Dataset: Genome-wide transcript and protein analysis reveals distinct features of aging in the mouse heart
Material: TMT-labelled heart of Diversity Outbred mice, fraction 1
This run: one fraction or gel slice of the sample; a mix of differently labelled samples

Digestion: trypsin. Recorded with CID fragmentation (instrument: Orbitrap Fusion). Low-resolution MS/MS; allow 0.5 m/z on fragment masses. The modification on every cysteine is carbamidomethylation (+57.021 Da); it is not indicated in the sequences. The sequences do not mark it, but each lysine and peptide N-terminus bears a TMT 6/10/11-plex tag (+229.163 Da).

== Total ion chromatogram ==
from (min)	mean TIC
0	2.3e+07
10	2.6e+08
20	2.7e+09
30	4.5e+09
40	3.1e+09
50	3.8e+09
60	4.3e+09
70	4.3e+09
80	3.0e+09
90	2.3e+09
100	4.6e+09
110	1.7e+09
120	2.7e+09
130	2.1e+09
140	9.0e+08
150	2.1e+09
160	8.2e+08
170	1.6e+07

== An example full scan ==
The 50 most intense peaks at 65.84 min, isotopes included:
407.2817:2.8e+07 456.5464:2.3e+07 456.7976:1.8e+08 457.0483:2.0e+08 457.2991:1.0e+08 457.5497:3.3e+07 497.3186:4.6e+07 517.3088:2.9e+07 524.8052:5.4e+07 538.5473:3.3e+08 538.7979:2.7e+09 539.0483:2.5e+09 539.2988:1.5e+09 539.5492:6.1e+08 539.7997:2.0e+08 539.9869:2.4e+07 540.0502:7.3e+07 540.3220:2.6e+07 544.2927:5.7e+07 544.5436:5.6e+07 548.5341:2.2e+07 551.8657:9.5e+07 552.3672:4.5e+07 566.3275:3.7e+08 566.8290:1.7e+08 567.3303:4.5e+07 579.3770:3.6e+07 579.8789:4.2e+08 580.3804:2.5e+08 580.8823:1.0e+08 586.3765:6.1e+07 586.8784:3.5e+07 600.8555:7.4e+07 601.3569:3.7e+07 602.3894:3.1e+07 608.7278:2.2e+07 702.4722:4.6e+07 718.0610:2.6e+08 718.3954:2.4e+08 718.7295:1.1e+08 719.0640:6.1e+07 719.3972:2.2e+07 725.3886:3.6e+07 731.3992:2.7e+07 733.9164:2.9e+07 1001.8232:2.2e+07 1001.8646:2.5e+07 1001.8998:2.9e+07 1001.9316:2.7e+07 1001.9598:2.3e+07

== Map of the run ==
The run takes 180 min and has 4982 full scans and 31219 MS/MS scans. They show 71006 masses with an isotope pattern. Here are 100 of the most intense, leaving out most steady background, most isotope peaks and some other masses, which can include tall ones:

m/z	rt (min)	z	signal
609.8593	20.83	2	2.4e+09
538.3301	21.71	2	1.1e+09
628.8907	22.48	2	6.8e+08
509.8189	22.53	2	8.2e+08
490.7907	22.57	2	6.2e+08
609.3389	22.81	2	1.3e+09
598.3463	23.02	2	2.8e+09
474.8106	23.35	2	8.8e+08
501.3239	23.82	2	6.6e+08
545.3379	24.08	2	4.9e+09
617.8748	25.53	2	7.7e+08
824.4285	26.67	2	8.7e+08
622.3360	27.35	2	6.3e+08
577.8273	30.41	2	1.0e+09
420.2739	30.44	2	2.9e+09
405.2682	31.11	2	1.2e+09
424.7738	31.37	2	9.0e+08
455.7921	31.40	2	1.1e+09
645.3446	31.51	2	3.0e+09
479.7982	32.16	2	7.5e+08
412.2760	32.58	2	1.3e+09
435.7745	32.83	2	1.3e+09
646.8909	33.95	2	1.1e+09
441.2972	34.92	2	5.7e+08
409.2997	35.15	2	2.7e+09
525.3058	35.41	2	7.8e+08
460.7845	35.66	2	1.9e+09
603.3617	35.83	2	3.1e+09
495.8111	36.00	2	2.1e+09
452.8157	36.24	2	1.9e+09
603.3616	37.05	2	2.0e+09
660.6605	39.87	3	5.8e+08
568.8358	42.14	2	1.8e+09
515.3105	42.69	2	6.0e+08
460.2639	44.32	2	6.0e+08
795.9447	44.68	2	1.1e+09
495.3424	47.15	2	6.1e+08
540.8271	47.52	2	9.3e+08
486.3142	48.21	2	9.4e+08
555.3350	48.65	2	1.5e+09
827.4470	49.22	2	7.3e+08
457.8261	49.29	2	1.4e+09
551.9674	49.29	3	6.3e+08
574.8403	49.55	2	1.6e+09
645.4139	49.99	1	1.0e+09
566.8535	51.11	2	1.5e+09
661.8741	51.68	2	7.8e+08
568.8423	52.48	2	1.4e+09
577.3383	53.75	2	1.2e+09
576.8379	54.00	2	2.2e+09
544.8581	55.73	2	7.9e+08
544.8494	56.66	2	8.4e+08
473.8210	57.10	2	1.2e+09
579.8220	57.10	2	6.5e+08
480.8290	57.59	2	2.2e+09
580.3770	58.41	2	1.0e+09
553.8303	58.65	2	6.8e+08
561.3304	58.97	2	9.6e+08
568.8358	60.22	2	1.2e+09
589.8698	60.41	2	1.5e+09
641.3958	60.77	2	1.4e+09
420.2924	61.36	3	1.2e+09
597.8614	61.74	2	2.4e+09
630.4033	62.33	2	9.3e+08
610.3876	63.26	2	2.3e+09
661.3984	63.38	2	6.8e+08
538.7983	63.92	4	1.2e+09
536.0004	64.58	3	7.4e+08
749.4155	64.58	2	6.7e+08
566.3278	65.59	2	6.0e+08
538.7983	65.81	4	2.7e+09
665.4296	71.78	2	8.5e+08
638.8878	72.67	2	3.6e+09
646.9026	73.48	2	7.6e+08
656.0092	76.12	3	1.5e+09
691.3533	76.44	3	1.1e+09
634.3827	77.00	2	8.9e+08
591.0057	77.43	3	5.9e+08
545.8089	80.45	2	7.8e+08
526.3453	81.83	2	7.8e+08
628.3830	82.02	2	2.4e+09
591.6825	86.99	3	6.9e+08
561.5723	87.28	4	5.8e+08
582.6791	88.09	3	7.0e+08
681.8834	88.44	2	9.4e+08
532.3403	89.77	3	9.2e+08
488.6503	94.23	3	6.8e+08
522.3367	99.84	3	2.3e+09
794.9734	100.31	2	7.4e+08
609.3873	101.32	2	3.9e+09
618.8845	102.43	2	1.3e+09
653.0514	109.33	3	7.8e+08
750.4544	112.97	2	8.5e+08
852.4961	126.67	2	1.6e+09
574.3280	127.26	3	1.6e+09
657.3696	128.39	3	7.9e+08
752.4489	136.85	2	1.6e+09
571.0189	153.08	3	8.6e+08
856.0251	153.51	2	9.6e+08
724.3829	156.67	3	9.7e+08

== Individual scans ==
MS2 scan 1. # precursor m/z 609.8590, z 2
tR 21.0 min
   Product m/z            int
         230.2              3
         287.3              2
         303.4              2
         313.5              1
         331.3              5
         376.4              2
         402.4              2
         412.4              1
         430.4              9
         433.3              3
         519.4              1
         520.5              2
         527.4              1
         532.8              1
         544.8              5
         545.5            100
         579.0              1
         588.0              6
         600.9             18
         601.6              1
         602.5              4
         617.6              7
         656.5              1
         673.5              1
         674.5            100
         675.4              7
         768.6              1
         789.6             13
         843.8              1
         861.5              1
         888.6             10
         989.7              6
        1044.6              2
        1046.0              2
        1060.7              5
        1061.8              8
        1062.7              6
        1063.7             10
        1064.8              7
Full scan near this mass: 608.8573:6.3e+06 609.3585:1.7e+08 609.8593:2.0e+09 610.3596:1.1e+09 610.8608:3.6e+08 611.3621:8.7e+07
Matched peaks:
  303.4 a1
  331.3 b1
  376.4 y1
  430.4 b2
  433.3 y2
  520.5 y3
  545.5 b3
  600.9 precursor-H2O²⁺
  602.5 b4
  617.6 y4
  674.5 y5
  675.4 y5 M+1
  789.6 y6
  888.6 y7
Interpretation: TVDGPSGK
Chance of being right: 99%
Also possible: none in contention
From: Glyceraldehyde-3-phosphate dehydrogenase (Gapdh, P16858)

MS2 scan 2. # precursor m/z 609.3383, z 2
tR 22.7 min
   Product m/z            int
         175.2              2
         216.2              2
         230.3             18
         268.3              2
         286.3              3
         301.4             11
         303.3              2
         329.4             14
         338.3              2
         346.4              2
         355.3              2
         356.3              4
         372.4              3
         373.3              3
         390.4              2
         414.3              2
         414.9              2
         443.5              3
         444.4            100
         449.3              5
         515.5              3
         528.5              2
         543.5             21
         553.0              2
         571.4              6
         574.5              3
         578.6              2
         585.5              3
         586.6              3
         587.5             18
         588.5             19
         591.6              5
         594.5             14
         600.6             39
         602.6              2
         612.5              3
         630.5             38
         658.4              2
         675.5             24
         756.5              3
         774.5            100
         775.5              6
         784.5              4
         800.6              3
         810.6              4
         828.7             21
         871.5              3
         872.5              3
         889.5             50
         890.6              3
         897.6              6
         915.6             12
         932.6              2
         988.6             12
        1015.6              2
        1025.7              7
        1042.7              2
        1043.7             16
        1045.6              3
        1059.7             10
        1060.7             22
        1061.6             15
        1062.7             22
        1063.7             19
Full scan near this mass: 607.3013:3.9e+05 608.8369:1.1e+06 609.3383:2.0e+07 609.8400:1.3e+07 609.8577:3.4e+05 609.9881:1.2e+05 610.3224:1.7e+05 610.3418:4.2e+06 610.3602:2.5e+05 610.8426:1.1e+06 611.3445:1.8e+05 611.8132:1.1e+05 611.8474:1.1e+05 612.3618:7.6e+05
Matched peaks:
  175.2 y1
  301.4 a1
  303.3 y2
  329.4 b1
  338.3 y6²⁺
  372.4 y3-H2O
  373.3 y3-NH3
  390.4 y3
  444.4 b2
  515.5 a3
  543.5 b3
  571.4 y5-NH3
  588.5 y5
  600.6 precursor-H2O²⁺
  612.5 b4-H2O
  630.5 b4
  658.4 y6-NH3
  675.5 y6
  756.5 y7-H2O
  774.5 y7
  775.5 y7 M+1
  800.6 a6
  810.6 b6-H2O
  828.7 b6
  871.5 y8-H2O
  889.5 y8
  890.6 y8 M+1
  897.6 b7-H2O
  915.6 b7
  1015.6 a8
  1025.7 b8-H2O
  1043.7 b8
Interpretation: VDVSPTSQR
Chance of being right: 99%
Also possible: none in contention
From: Aconitate hydratase, mitochondrial (Aco2, Q99KI0)

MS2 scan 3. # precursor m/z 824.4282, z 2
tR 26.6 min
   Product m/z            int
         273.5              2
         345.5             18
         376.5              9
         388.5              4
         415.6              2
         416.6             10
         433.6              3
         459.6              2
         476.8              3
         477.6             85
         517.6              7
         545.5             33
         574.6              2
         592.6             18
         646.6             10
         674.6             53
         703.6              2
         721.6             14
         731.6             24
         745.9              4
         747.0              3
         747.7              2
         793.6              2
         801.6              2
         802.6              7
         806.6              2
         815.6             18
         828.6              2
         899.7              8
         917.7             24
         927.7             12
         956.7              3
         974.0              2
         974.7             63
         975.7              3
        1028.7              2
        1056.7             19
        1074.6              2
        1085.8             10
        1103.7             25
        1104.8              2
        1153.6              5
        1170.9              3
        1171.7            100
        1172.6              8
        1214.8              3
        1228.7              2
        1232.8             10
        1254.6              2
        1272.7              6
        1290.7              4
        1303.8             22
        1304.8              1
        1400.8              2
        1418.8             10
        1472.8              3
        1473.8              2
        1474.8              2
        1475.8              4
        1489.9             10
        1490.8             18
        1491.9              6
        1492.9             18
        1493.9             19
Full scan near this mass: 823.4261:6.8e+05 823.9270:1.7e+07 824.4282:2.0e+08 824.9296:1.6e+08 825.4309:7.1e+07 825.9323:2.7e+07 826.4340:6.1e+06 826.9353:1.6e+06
Matched peaks:
  345.5 b1
  376.5 y1
  388.5 a2
  416.6 b2
  477.6 y2
  517.6 a3
  545.5 b3
  592.6 y3
  646.6 a4
  674.6 b4
  721.6 y4
  731.6 b5
  802.6 y5-H2O
  815.6 precursor-H2O²⁺
  828.6 b6
  899.7 y6-H2O or a7
  917.7 y6
  927.7 b7
  956.7 y7-H2O
  974.7 y7
  975.7 y7 M+1
  1028.7 a8
  1056.7 b8
  1085.8 y8-H2O
  1103.7 y8
  1104.8 y8 M+1
  1153.6 b9-H2O
  1171.7 b9
  1172.6 b9 M+1
  1214.8 y9-H2O
  1232.8 y9
  1272.7 b10
  1303.8 y10
  1304.8 y10 M+1
Interpretation: DAEEGPVEDTK
Chance of being right: 99%
Also possible: none in contention
From: Troponin T, cardiac muscle (Tnnt2, P50752)

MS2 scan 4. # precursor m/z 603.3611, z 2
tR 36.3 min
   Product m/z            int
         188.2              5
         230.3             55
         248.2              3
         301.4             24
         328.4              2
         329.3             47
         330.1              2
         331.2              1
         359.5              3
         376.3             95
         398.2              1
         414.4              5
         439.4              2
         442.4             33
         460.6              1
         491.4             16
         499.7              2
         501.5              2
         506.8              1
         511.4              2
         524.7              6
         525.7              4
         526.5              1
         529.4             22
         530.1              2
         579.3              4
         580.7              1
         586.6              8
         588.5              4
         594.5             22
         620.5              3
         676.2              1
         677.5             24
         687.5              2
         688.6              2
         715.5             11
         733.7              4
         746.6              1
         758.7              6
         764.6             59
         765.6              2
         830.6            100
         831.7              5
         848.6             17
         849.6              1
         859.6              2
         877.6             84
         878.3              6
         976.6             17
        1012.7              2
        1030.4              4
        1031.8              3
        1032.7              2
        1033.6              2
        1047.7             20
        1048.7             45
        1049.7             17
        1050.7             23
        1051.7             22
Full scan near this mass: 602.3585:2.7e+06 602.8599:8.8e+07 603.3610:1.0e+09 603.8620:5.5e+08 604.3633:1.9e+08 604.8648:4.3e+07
Matched peaks:
  301.4 a1
  329.3 b1
  359.5 y1-NH3
  376.3 y1
  414.4 a2
  439.4 y6²⁺
  442.4 b2
  491.4 y2
  501.5 a3
  529.4 b3
  586.6 b4
  594.5 precursor-H2O²⁺
  620.5 y3
  677.5 y4
  715.5 b5
  764.6 y5
  765.6 y5 M+1
  830.6 b6
  831.7 b6 M+1
  877.6 y6
Interpretation: VLSGEDK
Chance of being right: 99%
Also possible: none in contention
From: Hemoglobin subunit alpha (Hba, P01942) (or a close relative)

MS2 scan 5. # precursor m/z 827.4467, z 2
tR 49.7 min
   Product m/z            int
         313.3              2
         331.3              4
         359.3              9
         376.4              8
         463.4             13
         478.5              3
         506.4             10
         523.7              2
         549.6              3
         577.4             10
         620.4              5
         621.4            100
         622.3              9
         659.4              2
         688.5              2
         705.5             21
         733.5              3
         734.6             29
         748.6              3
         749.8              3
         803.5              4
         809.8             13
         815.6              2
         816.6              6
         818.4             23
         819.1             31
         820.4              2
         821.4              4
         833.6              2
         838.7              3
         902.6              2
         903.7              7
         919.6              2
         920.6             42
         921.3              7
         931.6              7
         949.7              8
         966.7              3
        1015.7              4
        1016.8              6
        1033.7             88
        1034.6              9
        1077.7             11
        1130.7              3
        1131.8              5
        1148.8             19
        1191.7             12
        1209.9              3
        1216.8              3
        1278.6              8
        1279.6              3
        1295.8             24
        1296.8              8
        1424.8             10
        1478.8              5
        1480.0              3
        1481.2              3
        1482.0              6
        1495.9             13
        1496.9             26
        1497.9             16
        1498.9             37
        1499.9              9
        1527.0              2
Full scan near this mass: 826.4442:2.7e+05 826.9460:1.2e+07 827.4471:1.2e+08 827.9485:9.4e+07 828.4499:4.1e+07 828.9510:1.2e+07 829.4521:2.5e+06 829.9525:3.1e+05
Matched peaks:
  331.3 a1
  359.3 b1
  376.4 y1
  463.4 y2
  478.5 a2
  506.4 b2
  577.4 y3
  621.4 b3
  622.3 b3 M+1
  688.5 y4-NH3
  705.5 y4
  734.6 b4
  803.5 b5-H2O
  815.6 y5-H2O
  816.6 y5-NH3
  818.4 precursor-H2O²⁺
  821.4 b5
  833.6 y5
  902.6 y6-H2O
  903.7 y6-NH3
  920.6 y6
  931.6 b6-H2O
  949.7 b6
  1015.7 y7-H2O
  1033.7 y7
  1034.6 y7 M+1
  1077.7 b7
  1130.7 y8-H2O
  1131.8 y8-NH3
  1148.8 y8
  1191.7 b8
  1278.6 b9
  1279.6 b9 M+1
  1295.8 y9
  1296.8 y9 M+1
Interpretation: EFDISQQNSK
Chance of being right: 99%
Also possible: none in contention
From: Myosin-6 (Myh6, Q02566)

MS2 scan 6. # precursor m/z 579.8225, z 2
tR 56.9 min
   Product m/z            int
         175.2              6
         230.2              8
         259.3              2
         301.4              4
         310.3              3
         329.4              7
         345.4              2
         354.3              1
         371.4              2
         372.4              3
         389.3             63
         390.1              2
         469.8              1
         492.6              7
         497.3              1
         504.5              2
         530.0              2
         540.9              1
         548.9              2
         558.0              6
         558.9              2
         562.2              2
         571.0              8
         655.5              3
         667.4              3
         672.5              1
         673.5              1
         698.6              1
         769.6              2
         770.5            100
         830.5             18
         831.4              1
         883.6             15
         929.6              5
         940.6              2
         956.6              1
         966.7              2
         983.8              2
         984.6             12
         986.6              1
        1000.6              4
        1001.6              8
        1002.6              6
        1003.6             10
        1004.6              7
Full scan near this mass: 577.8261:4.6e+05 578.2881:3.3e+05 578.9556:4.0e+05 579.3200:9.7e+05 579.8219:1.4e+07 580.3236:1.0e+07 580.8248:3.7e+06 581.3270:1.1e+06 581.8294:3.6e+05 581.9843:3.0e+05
Matched peaks:
  175.2 y1
  301.4 a1
  329.4 b1
  372.4 y3-NH3
  389.3 y3
  390.1 y3 M+1
  492.6 b2
  571.0 precursor-H2O²⁺
  655.5 b3
  667.4 y5
  770.5 b4
  830.5 y6
  831.4 y6 M+1
  883.6 b5
  966.7 b6-H2O
  984.6 b6
Interpretation: VYYDLTR
Chance of being right: 99%
Also possible: none in contention
From: 2-oxoglutarate dehydrogenase complex component E1 (Ogdh, Q60597)

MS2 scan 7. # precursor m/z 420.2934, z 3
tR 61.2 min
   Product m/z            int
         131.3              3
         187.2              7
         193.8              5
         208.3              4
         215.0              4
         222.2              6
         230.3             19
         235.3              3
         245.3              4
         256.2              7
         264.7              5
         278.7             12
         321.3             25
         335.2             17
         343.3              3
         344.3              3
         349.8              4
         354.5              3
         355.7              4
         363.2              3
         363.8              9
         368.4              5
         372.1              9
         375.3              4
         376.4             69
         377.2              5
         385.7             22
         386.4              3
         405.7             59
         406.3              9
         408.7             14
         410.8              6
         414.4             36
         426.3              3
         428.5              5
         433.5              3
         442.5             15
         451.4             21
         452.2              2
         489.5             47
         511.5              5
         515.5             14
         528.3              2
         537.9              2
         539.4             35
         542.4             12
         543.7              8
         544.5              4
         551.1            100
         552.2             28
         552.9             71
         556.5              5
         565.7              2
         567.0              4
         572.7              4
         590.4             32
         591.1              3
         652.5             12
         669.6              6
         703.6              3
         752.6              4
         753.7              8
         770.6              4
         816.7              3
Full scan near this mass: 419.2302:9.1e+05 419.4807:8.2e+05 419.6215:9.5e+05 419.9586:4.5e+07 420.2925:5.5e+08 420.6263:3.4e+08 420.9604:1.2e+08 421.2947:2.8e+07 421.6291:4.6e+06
Matched peaks:
  278.7 b3²⁺
  335.2 b4²⁺
  376.4 y1
  385.7 b5²⁺
  386.4 b1
  408.7 y5²⁺
  414.4 precursor-H2O³⁺
  426.3 b2-NH3
  442.5 b6²⁺
  489.5 y2
  539.4 b3-NH3
  556.5 b3
  590.4 y3
  652.5 b4-NH3
  669.6 b4
  703.6 y4
  770.6 b5
  816.7 y5
Interpretation: RGILTLK
Chance of being right: 99%
Also possible: none in contention
From: Actin, alpha cardiac muscle 1 (Actc1, P68033) (or a close relative)

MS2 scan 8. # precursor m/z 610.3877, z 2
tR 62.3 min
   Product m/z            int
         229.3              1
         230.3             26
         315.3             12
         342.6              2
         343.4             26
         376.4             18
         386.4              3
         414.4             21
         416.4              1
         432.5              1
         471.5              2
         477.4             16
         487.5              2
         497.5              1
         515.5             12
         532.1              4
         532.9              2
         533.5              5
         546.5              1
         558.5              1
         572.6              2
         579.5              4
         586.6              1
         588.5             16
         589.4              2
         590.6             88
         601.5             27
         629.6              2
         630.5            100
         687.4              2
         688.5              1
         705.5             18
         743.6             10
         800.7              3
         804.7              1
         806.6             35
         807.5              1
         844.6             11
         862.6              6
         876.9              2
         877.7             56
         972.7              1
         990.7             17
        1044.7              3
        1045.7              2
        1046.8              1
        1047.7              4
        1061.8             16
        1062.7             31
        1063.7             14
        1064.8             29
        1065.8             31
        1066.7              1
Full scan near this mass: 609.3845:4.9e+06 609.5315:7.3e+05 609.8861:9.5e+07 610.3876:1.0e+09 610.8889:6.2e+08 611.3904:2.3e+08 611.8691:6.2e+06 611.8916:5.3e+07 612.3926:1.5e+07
Matched peaks:
  315.3 a1
  343.4 b1
  376.4 y1
  386.4 a2
  414.4 b2
  477.4 y2
  487.5 a3
  515.5 b3
  590.6 y3
  601.5 precursor-H2O²⁺
  630.5 b4
  687.4 y4-H2O
  705.5 y4
  743.6 b5
  806.6 y5
  807.5 y5 M+1
  844.6 b6
  877.7 y6
Interpretation: LATDLTK
Chance of being right: 99%
Also possible: none in contention
From: Albumin (Alb, P07724)

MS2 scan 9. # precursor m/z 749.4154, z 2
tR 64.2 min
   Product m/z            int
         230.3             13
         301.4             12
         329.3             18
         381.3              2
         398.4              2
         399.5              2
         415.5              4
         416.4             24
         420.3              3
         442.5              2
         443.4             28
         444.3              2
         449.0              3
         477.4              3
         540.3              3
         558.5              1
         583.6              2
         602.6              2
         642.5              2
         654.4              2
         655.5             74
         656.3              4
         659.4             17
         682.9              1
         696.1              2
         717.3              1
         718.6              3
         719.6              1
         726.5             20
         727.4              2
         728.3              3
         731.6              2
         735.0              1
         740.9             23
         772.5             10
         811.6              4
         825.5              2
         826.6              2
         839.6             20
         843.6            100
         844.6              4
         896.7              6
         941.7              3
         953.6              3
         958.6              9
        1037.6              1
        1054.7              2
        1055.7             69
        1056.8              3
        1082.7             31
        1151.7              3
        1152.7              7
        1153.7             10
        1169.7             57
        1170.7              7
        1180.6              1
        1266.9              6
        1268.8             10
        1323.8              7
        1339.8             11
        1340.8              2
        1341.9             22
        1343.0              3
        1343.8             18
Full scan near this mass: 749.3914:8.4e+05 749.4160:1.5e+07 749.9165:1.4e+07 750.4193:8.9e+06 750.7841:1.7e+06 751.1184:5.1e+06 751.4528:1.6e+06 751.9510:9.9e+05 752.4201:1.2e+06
Matched peaks:
  301.4 a1
  329.3 b1
  398.4 y4-H2O
  415.5 a2
  416.4 y4
  443.4 b2
  444.3 b2 M+1
  602.6 y6
  642.5 y7-NH3
  655.5 b4
  656.3 b4 M+1
  659.4 y7
  726.5 b5
  727.4 b5 M+1
  772.5 y8
  811.6 a6
  825.5 y9-H2O
  839.6 b6
  843.6 y9
  844.6 y9 M+1
  896.7 b7
  941.7 y10-NH3
  953.6 b8
  958.6 y10
  1037.6 y11-H2O
  1054.7 a9
  1055.7 y11
  1056.8 y11 M+1
  1082.7 b9
  1151.7 y12-H2O
  1152.7 y12-NH3
  1153.7 b10
  1169.7 y12
  1170.7 y12 M+1
  1266.9 b11
  1323.8 b12
Interpretation: VNPDAIGGEALGR
Chance of being right: 99%
Also possible: none in contention
From: a variant or close relative of Hemoglobin subunit beta-1 (Hbb-b1, P02088)

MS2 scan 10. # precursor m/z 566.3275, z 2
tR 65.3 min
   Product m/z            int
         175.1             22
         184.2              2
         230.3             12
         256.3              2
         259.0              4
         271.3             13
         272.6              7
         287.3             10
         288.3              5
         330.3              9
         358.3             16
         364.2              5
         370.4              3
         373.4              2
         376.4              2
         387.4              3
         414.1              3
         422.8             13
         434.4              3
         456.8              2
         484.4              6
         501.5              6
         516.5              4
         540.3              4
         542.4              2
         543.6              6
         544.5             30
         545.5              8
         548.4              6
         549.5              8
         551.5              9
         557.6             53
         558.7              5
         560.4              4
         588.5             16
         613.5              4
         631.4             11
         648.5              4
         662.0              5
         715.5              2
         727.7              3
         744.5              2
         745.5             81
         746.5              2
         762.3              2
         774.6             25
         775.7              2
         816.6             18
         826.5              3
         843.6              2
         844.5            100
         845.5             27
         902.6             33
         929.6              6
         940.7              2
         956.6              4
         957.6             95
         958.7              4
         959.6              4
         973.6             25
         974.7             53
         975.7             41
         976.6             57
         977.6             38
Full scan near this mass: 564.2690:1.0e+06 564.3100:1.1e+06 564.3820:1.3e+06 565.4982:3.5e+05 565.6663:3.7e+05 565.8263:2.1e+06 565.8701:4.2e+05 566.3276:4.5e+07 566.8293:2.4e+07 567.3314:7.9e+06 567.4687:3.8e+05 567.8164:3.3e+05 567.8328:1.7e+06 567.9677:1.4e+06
Matched peaks:
  175.1 y1
  271.3 y2-NH3
  287.3 b1
  288.3 y2
  330.3 a2
  358.3 b2
  370.4 y3-NH3
  387.4 y3
  484.4 y4-NH3
  501.5 y4
  516.5 a3
  544.5 b3
  545.5 b3 M+1
  557.6 precursor-H2O²⁺
  588.5 y5
  631.4 b4
  745.5 b5
  746.5 b5 M+1
  774.6 y6
  775.7 y6 M+1
  826.5 b6-H2O
  844.5 b6
  929.6 a7
  957.6 b7
  958.7 b7 M+1
Interpretation: GAWSNVLR
Chance of being right: 99%
Also possible: none in contention
From: ADP/ATP translocase 1 (Slc25a4, P48962) (or a close relative)

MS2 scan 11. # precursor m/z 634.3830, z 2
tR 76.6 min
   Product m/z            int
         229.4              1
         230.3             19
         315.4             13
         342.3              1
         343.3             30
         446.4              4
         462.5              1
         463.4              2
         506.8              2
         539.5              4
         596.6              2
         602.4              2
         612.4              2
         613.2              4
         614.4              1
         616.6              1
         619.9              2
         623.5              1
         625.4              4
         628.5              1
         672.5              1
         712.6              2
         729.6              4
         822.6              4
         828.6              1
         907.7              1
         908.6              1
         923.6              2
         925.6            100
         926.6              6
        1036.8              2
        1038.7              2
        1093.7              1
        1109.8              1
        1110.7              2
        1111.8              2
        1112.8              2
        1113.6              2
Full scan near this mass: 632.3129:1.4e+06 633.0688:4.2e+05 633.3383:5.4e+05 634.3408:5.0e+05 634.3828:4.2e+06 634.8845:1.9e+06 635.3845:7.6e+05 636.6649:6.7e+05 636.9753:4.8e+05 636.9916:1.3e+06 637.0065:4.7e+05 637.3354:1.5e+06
Matched peaks:
  315.4 a1
  343.3 b1
  446.4 y4
  539.5 b3
  596.6 b4
  625.4 precursor-H2O²⁺
  729.6 y7
  822.6 b6
  923.6 b7
  925.6 y9
  926.6 y9 M+1
  1036.8 b8
  1093.7 b9
Interpretation: IPVGPETLGR
Chance of being right: 99%
Also possible: none in contention
From: ATP synthase F(1) complex catalytic subunit beta, mitochondrial (Atp5f1b, P56480)

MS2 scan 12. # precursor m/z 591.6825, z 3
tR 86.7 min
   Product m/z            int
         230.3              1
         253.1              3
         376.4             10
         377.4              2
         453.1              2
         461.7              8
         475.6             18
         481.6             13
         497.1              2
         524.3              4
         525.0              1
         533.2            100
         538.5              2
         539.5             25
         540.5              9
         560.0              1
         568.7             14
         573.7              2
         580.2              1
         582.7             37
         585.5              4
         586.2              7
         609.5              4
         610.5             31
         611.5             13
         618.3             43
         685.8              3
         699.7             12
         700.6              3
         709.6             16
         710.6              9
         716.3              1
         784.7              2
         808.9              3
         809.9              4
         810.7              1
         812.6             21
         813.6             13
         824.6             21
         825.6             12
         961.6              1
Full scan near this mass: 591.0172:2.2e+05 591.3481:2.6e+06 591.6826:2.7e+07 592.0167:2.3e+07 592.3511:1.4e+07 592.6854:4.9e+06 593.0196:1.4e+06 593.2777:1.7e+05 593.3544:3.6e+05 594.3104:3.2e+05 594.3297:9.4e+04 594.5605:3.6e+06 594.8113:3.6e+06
Matched peaks:
  376.4 y1
  377.4 y1 M+1
  475.6 b6²⁺
  481.6 y6²⁺
  533.2 b7²⁺
  539.5 y2
  540.5 y2 M+1
  573.7 b8-H2O²⁺
  582.7 b8²⁺
  585.5 b3
  610.5 y3
  611.5 y3 M+1
  618.3 b9²⁺
  699.7 b10²⁺
  709.6 y4
  710.6 y4 M+1
  812.6 b5
  813.6 b5 M+1
  824.6 y5
  825.6 y5 M+1
Interpretation: IIENLHDVAYK
Chance of being right: 99%
Also possible: none in contention
From: Cytochrome b-c1 complex subunit 2, mitochondrial (Uqcrc2, Q9DB77)

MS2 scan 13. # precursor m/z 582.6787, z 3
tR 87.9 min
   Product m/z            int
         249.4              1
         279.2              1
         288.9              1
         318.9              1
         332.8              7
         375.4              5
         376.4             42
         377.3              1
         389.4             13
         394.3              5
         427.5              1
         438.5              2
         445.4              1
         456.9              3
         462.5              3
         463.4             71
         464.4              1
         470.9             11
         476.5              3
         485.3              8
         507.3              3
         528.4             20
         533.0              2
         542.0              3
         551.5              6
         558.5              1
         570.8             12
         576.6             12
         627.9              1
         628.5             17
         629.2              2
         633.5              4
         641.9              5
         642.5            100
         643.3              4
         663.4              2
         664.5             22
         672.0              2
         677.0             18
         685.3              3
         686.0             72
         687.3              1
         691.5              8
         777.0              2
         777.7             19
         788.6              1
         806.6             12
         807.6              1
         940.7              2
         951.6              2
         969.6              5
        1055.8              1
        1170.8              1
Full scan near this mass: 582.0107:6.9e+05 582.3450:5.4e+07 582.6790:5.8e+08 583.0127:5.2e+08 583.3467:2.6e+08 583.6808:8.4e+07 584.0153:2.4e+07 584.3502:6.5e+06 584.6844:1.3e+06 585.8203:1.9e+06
Matched peaks:
  332.8 b4²⁺
  376.4 y1
  377.3 y1 M+1
  389.4 b5²⁺
  463.4 y2
  464.4 y2 M+1
  470.9 b6²⁺
  476.5 y6-H2O²⁺
  485.3 y6²⁺
  528.4 b7²⁺
  533.0 y7-H2O²⁺
  542.0 y7²⁺
  551.5 b3
  576.6 y3
  633.5 b9-H2O²⁺
  642.5 b9²⁺
  664.5 b4
  677.0 b10-H2O²⁺
  686.0 b10²⁺
  691.5 y4
  777.7 b5
  806.6 y5
  807.6 y5 M+1
  940.7 b6
  969.6 y6
Interpretation: HALIIYDDLSK
Chance of being right: 99%
Also possible: none in contention
From: ATP synthase F(1) complex subunit alpha, mitochondrial (Atp5f1a, Q03265)

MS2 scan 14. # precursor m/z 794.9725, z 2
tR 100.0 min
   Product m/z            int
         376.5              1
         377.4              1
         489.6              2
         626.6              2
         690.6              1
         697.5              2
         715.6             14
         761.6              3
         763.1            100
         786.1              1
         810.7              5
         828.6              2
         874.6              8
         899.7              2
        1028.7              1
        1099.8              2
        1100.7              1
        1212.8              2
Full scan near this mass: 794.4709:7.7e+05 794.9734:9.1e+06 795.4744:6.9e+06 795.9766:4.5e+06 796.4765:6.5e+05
Matched peaks:
  376.5 y1
  489.6 y2
  697.5 y4-H2O
  715.6 y4
  761.6 b5
  810.7 y5-H2O
  828.6 y5
  874.6 b6
  899.7 y6
  1099.8 y8
  1100.7 b8
Interpretation: M[Oxidation]IAEAIPELK
Chance of being right: 99%
Also possible: none in contention
From: Malate dehydrogenase, mitochondrial (Mdh2, P08249)

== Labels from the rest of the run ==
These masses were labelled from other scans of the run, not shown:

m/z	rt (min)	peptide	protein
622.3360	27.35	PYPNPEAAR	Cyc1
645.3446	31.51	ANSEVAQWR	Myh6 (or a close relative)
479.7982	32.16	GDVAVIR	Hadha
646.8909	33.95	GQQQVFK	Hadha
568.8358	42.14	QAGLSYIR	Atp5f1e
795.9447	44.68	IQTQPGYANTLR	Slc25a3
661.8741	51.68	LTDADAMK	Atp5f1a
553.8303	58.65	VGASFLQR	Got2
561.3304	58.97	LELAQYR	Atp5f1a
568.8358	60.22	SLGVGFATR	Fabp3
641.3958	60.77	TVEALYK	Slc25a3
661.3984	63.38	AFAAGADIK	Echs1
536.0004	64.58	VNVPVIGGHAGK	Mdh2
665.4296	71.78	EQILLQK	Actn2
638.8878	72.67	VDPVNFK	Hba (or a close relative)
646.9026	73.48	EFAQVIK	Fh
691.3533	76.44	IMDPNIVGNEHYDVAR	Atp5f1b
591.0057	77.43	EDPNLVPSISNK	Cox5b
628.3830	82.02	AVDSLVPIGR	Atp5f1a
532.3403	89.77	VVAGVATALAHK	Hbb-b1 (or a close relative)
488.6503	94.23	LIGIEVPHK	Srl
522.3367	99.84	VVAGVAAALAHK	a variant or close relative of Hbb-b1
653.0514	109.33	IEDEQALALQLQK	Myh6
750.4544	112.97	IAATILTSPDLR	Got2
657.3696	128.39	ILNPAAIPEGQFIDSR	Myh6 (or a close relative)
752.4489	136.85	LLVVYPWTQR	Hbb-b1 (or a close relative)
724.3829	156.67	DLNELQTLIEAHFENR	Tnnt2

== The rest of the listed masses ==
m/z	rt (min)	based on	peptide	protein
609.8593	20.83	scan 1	TVDGPSGK	Gapdh
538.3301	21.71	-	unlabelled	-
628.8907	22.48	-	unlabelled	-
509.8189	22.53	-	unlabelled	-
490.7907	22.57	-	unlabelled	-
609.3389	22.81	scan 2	VDVSPTSQR	Aco2
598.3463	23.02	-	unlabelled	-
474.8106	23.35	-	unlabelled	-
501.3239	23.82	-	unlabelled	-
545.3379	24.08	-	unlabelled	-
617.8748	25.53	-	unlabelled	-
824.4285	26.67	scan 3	DAEEGPVEDTK	Tnnt2
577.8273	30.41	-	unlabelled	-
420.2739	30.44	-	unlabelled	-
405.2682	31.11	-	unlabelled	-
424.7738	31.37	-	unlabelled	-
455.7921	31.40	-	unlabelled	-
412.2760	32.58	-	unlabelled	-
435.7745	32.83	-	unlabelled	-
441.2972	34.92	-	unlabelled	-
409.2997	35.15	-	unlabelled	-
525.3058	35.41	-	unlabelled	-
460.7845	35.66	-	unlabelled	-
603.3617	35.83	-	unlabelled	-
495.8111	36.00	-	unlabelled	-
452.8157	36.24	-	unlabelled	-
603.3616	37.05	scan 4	VLSGEDK	Hba (or a close relative)
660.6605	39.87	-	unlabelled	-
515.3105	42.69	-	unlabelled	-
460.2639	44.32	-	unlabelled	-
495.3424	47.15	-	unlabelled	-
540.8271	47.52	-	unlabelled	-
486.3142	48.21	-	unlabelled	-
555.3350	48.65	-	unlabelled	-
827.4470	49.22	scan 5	EFDISQQNSK	Myh6
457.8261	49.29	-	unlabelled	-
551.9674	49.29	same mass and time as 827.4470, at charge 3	EFDISQQNSK	Myh6
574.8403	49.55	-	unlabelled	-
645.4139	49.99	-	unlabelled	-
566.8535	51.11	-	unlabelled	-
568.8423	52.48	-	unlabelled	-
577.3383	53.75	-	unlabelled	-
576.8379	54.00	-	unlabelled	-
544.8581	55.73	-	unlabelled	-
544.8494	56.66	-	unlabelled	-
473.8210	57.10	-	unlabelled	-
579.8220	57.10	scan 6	VYYDLTR	Ogdh
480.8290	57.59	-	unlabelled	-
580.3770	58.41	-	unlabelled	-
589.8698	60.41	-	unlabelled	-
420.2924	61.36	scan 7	RGILTLK	Actc1 (or a close relative)
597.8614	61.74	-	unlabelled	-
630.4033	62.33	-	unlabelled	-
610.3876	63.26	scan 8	LATDLTK	Alb
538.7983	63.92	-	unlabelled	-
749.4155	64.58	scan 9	VNPDAIGGEALGR	a variant or close relative of Hbb-b1
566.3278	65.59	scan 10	GAWSNVLR	Slc25a4 (or a close relative)
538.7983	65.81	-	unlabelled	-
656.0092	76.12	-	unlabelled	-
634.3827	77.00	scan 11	IPVGPETLGR	Atp5f1b
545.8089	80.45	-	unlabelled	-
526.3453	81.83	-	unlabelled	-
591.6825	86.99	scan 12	IIENLHDVAYK	Uqcrc2
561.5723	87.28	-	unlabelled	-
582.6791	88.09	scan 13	HALIIYDDLSK	Atp5f1a
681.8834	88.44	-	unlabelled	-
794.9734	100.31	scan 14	M[Oxidation]IAEAIPELK	Mdh2
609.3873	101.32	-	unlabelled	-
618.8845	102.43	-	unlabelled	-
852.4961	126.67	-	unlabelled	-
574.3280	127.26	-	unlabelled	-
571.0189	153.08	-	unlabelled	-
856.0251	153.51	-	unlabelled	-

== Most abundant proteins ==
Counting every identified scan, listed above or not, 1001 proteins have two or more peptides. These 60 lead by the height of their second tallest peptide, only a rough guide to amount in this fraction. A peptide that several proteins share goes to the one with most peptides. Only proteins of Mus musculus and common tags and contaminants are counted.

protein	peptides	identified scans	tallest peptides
ATP synthase F(1) complex subunit alpha, mitochondrial (Atp5f1a, Q03265)	35	95	3.0e+09 2.4e+09 9.6e+08
Hemoglobin subunit alpha (Hba, P01942)	12	66	3.6e+09 2.0e+09 8.7e+08
Hemoglobin subunit beta-1 (Hbb-b1, P02088)	24	131	2.3e+09 1.6e+09 9.2e+08
Actin, alpha cardiac muscle 1 (Actc1, P68033) (or a close relative)	21	76	1.3e+09 1.2e+09 1.1e+09
Solute carrier family 25 member 3 (Slc25a3, Q8VEM8)	9	13	1.4e+09 1.1e+09 7.3e+07
ATP synthase F(1) complex catalytic subunit beta, mitochondrial (Atp5f1b, P56480)	26	111	1.1e+09 8.9e+08 4.5e+08
Troponin T, cardiac muscle (Tnnt2, P50752)	11	34	9.7e+08 8.7e+08 3.0e+08
Myosin-6 (Myh6, Q02566)	89	299	3.0e+09 7.9e+08 7.8e+08
Trifunctional enzyme subunit alpha, mitochondrial (Hadha, Q8BMS1)	18	32	1.1e+09 7.5e+08 4.8e+08
Malate dehydrogenase, mitochondrial (Mdh2, P08249)	14	67	7.4e+08 7.4e+08 2.6e+07
Aspartate aminotransferase, mitochondrial (Got2, P05202)	15	23	8.5e+08 6.8e+08 1.1e+08
ADP/ATP translocase 1 (Slc25a4, P48962)	15	24	2.1e+09 6.0e+08 1.6e+08
60 kDa heat shock protein, mitochondrial (Hspd1, P63038)	11	24	8.6e+08 5.2e+08 2.6e+08
MICOS complex subunit Mic60 (Immt, Q8CAQ8)	9	10	4.3e+08 4.0e+08 7.8e+07
Myosin-binding protein C, cardiac-type (Mybpc3, O70468)	19	31	4.2e+08 3.9e+08 2.1e+08
Titin (Ttn, A2ASS6)	297	396	4.5e+08 3.8e+08 3.3e+08
Fatty acid-binding protein, heart (Fabp3, P11404)	9	15	1.2e+09 3.8e+08 7.7e+07
Cytochrome b-c1 complex subunit 7 (Uqcrb, Q9D855)	3	7	4.5e+08 3.7e+08 9.6e+05
Acetyl-CoA acetyltransferase, mitochondrial (Acat1, Q8QZT1)	11	14	3.8e+08 3.4e+08 8.9e+07
Albumin (Alb, P07724)	20	42	2.3e+09 3.2e+08 2.5e+08
Serotransferrin (Tf, Q921I1)	10	13	3.0e+08 2.7e+08 8.0e+07
Desmin (Des, P31001)	16	17	3.1e+08 2.6e+08 1.1e+08
NADH-ubiquinone oxidoreductase 75 kDa subunit, mitochondrial (Ndufs1, Q91VD9)	9	15	4.1e+08 2.5e+08 6.2e+07
Cytochrome b-c1 complex subunit 2, mitochondrial (Uqcrc2, Q9DB77)	11	14	6.9e+08 2.5e+08 4.7e+07
NADH dehydrogenase [ubiquinone] flavoprotein 1, mitochondrial (Ndufv1, Q91YT0)	8	9	3.0e+08 2.4e+08 7.5e+07
ATP synthase peripheral stalk subunit OSCP, mitochondrial (Atp5po, Q9DB20)	10	48	3.9e+08 2.3e+08 9.6e+07
Long-chain specific acyl-CoA dehydrogenase, mitochondrial (Acadl, P51174)	11	32	2.9e+08 2.3e+08 1.7e+08
NADH dehydrogenase [ubiquinone] 1 alpha subcomplex subunit 2 (Ndufa2, Q9CQ75)	3	5	3.0e+08 2.2e+08 2.2e+07
Sarcoplasmic/endoplasmic reticulum calcium ATPase 2 (Atp2a2, O55143)	25	78	2.6e+08 2.1e+08 1.9e+08
Glyceraldehyde-3-phosphate dehydrogenase (Gapdh, P16858)	15	33	2.4e+09 2.1e+08 6.8e+07
Medium-chain specific acyl-CoA dehydrogenase, mitochondrial (Acadm, P45952)	7	9	3.4e+08 2.1e+08 4.7e+07
Cytochrome c oxidase subunit NDUFA4 (Ndufa4, Q62425)	5	5	2.2e+08 2.1e+08 3.6e+07
Heat shock cognate 71 kDa protein (Hspa8, P63017)	13	14	2.3e+08 2.0e+08 4.8e+07
Succinate--CoA ligase [ADP-forming] subunit beta, mitochondrial (Sucla2, Q9Z2I9)	12	18	3.9e+08 1.9e+08 1.7e+08
2-oxoglutarate dehydrogenase complex component E1 (Ogdh, Q60597)	25	38	6.5e+08 1.8e+08 1.7e+08
Very long-chain specific acyl-CoA dehydrogenase, mitochondrial (Acadvl, P50544)	18	38	2.0e+08 1.8e+08 1.6e+08
Carnitine O-palmitoyltransferase 1, muscle isoform (Cpt1b, Q924X2)	10	15	2.2e+08 1.8e+08 3.7e+07
Elongation factor Tu, mitochondrial (Tufm, Q8BFR5)	11	14	2.9e+08 1.8e+08 4.0e+07
Methylmalonate-semialdehyde/malonate-semialdehyde dehydrogenase [acylating], mitochondrial (Aldh6a1, Q9EQ20)	9	12	3.3e+08 1.8e+08 1.6e+08
Isocitrate dehydrogenase [NAD] subunit alpha, mitochondrial (Idh3a, Q9D6R2)	10	14	4.3e+08 1.7e+08 7.7e+07
Myoglobin (Mb, P04247)	13	32	2.3e+08 1.6e+08 3.8e+07
Dihydrolipoyllysine-residue succinyltransferase component of 2-oxoglutarate dehydrogenase complex, mitochondrial (Dlst, Q9D2G2)	8	17	2.6e+08 1.6e+08 9.6e+07
Electrogenic aspartate/glutamate antiporter SLC25A13, mitochondrial (Slc25a13, Q9QXX4)	11	14	2.1e+08 1.6e+08 1.0e+08
Cytochrome b-c1 complex subunit Rieske, mitochondrial (Uqcrfs1, Q9CR68)	8	12	2.1e+08 1.6e+08 7.1e+07
Elongation factor 1-alpha 2 (Eef1a2, P62631)	4	4	3.3e+08 1.6e+08 2.0e+06
Aconitate hydratase, mitochondrial (Aco2, Q99KI0)	18	30	1.3e+09 1.5e+08 9.8e+07
Succinate dehydrogenase [ubiquinone] flavoprotein subunit, mitochondrial (Sdha, Q8K2B3)	16	23	1.8e+08 1.5e+08 1.4e+08
Cytochrome b-c1 complex subunit 1, mitochondrial (Uqcrc1, Q9CZ13)	9	13	1.5e+08 1.5e+08 2.1e+07
Trifunctional enzyme subunit beta, mitochondrial (Hadhb, Q99JY0)	11	36	2.9e+08 1.4e+08 4.3e+07
Troponin I, cardiac muscle (Tnni3, P48787)	6	24	1.8e+08 1.4e+08 4.2e+07
Aldo-keto reductase family 1 member B1 (Akr1b1, P45376)	6	8	3.6e+08 1.4e+08 6.9e+07
Heat shock protein beta-1 (Hspb1, P14602)	4	4	2.7e+08 1.4e+08 6.4e+07
Elongation factor 2 (Eef2, P58252)	9	10	2.9e+08 1.3e+08 1.6e+07
Cytochrome c1, heme protein, mitochondrial (Cyc1, Q9D0M3)	7	10	6.3e+08 1.3e+08 1.6e+07
Isocitrate dehydrogenase [NAD] subunit, mitochondrial (Idh3b, Q91VA7)	4	9	4.7e+08 1.3e+08 4.2e+06
L-lactate dehydrogenase B chain (Ldhb, P16125)	6	8	5.6e+08 1.3e+08 1.4e+07
Alpha-actinin-2 (Actn2, Q9JI91)	20	45	8.5e+08 1.2e+08 5.7e+07
Fructose-bisphosphate aldolase A (Aldoa, P05064)	18	31	1.3e+08 1.2e+08 7.0e+07
Tubulin alpha-1A chain (Tuba1a, P68369) (or a close relative)	3	8	4.7e+08 1.2e+08 7.7e+07
Vimentin (Vim, P20152)	3	5	1.7e+08 1.2e+08 3.5e+06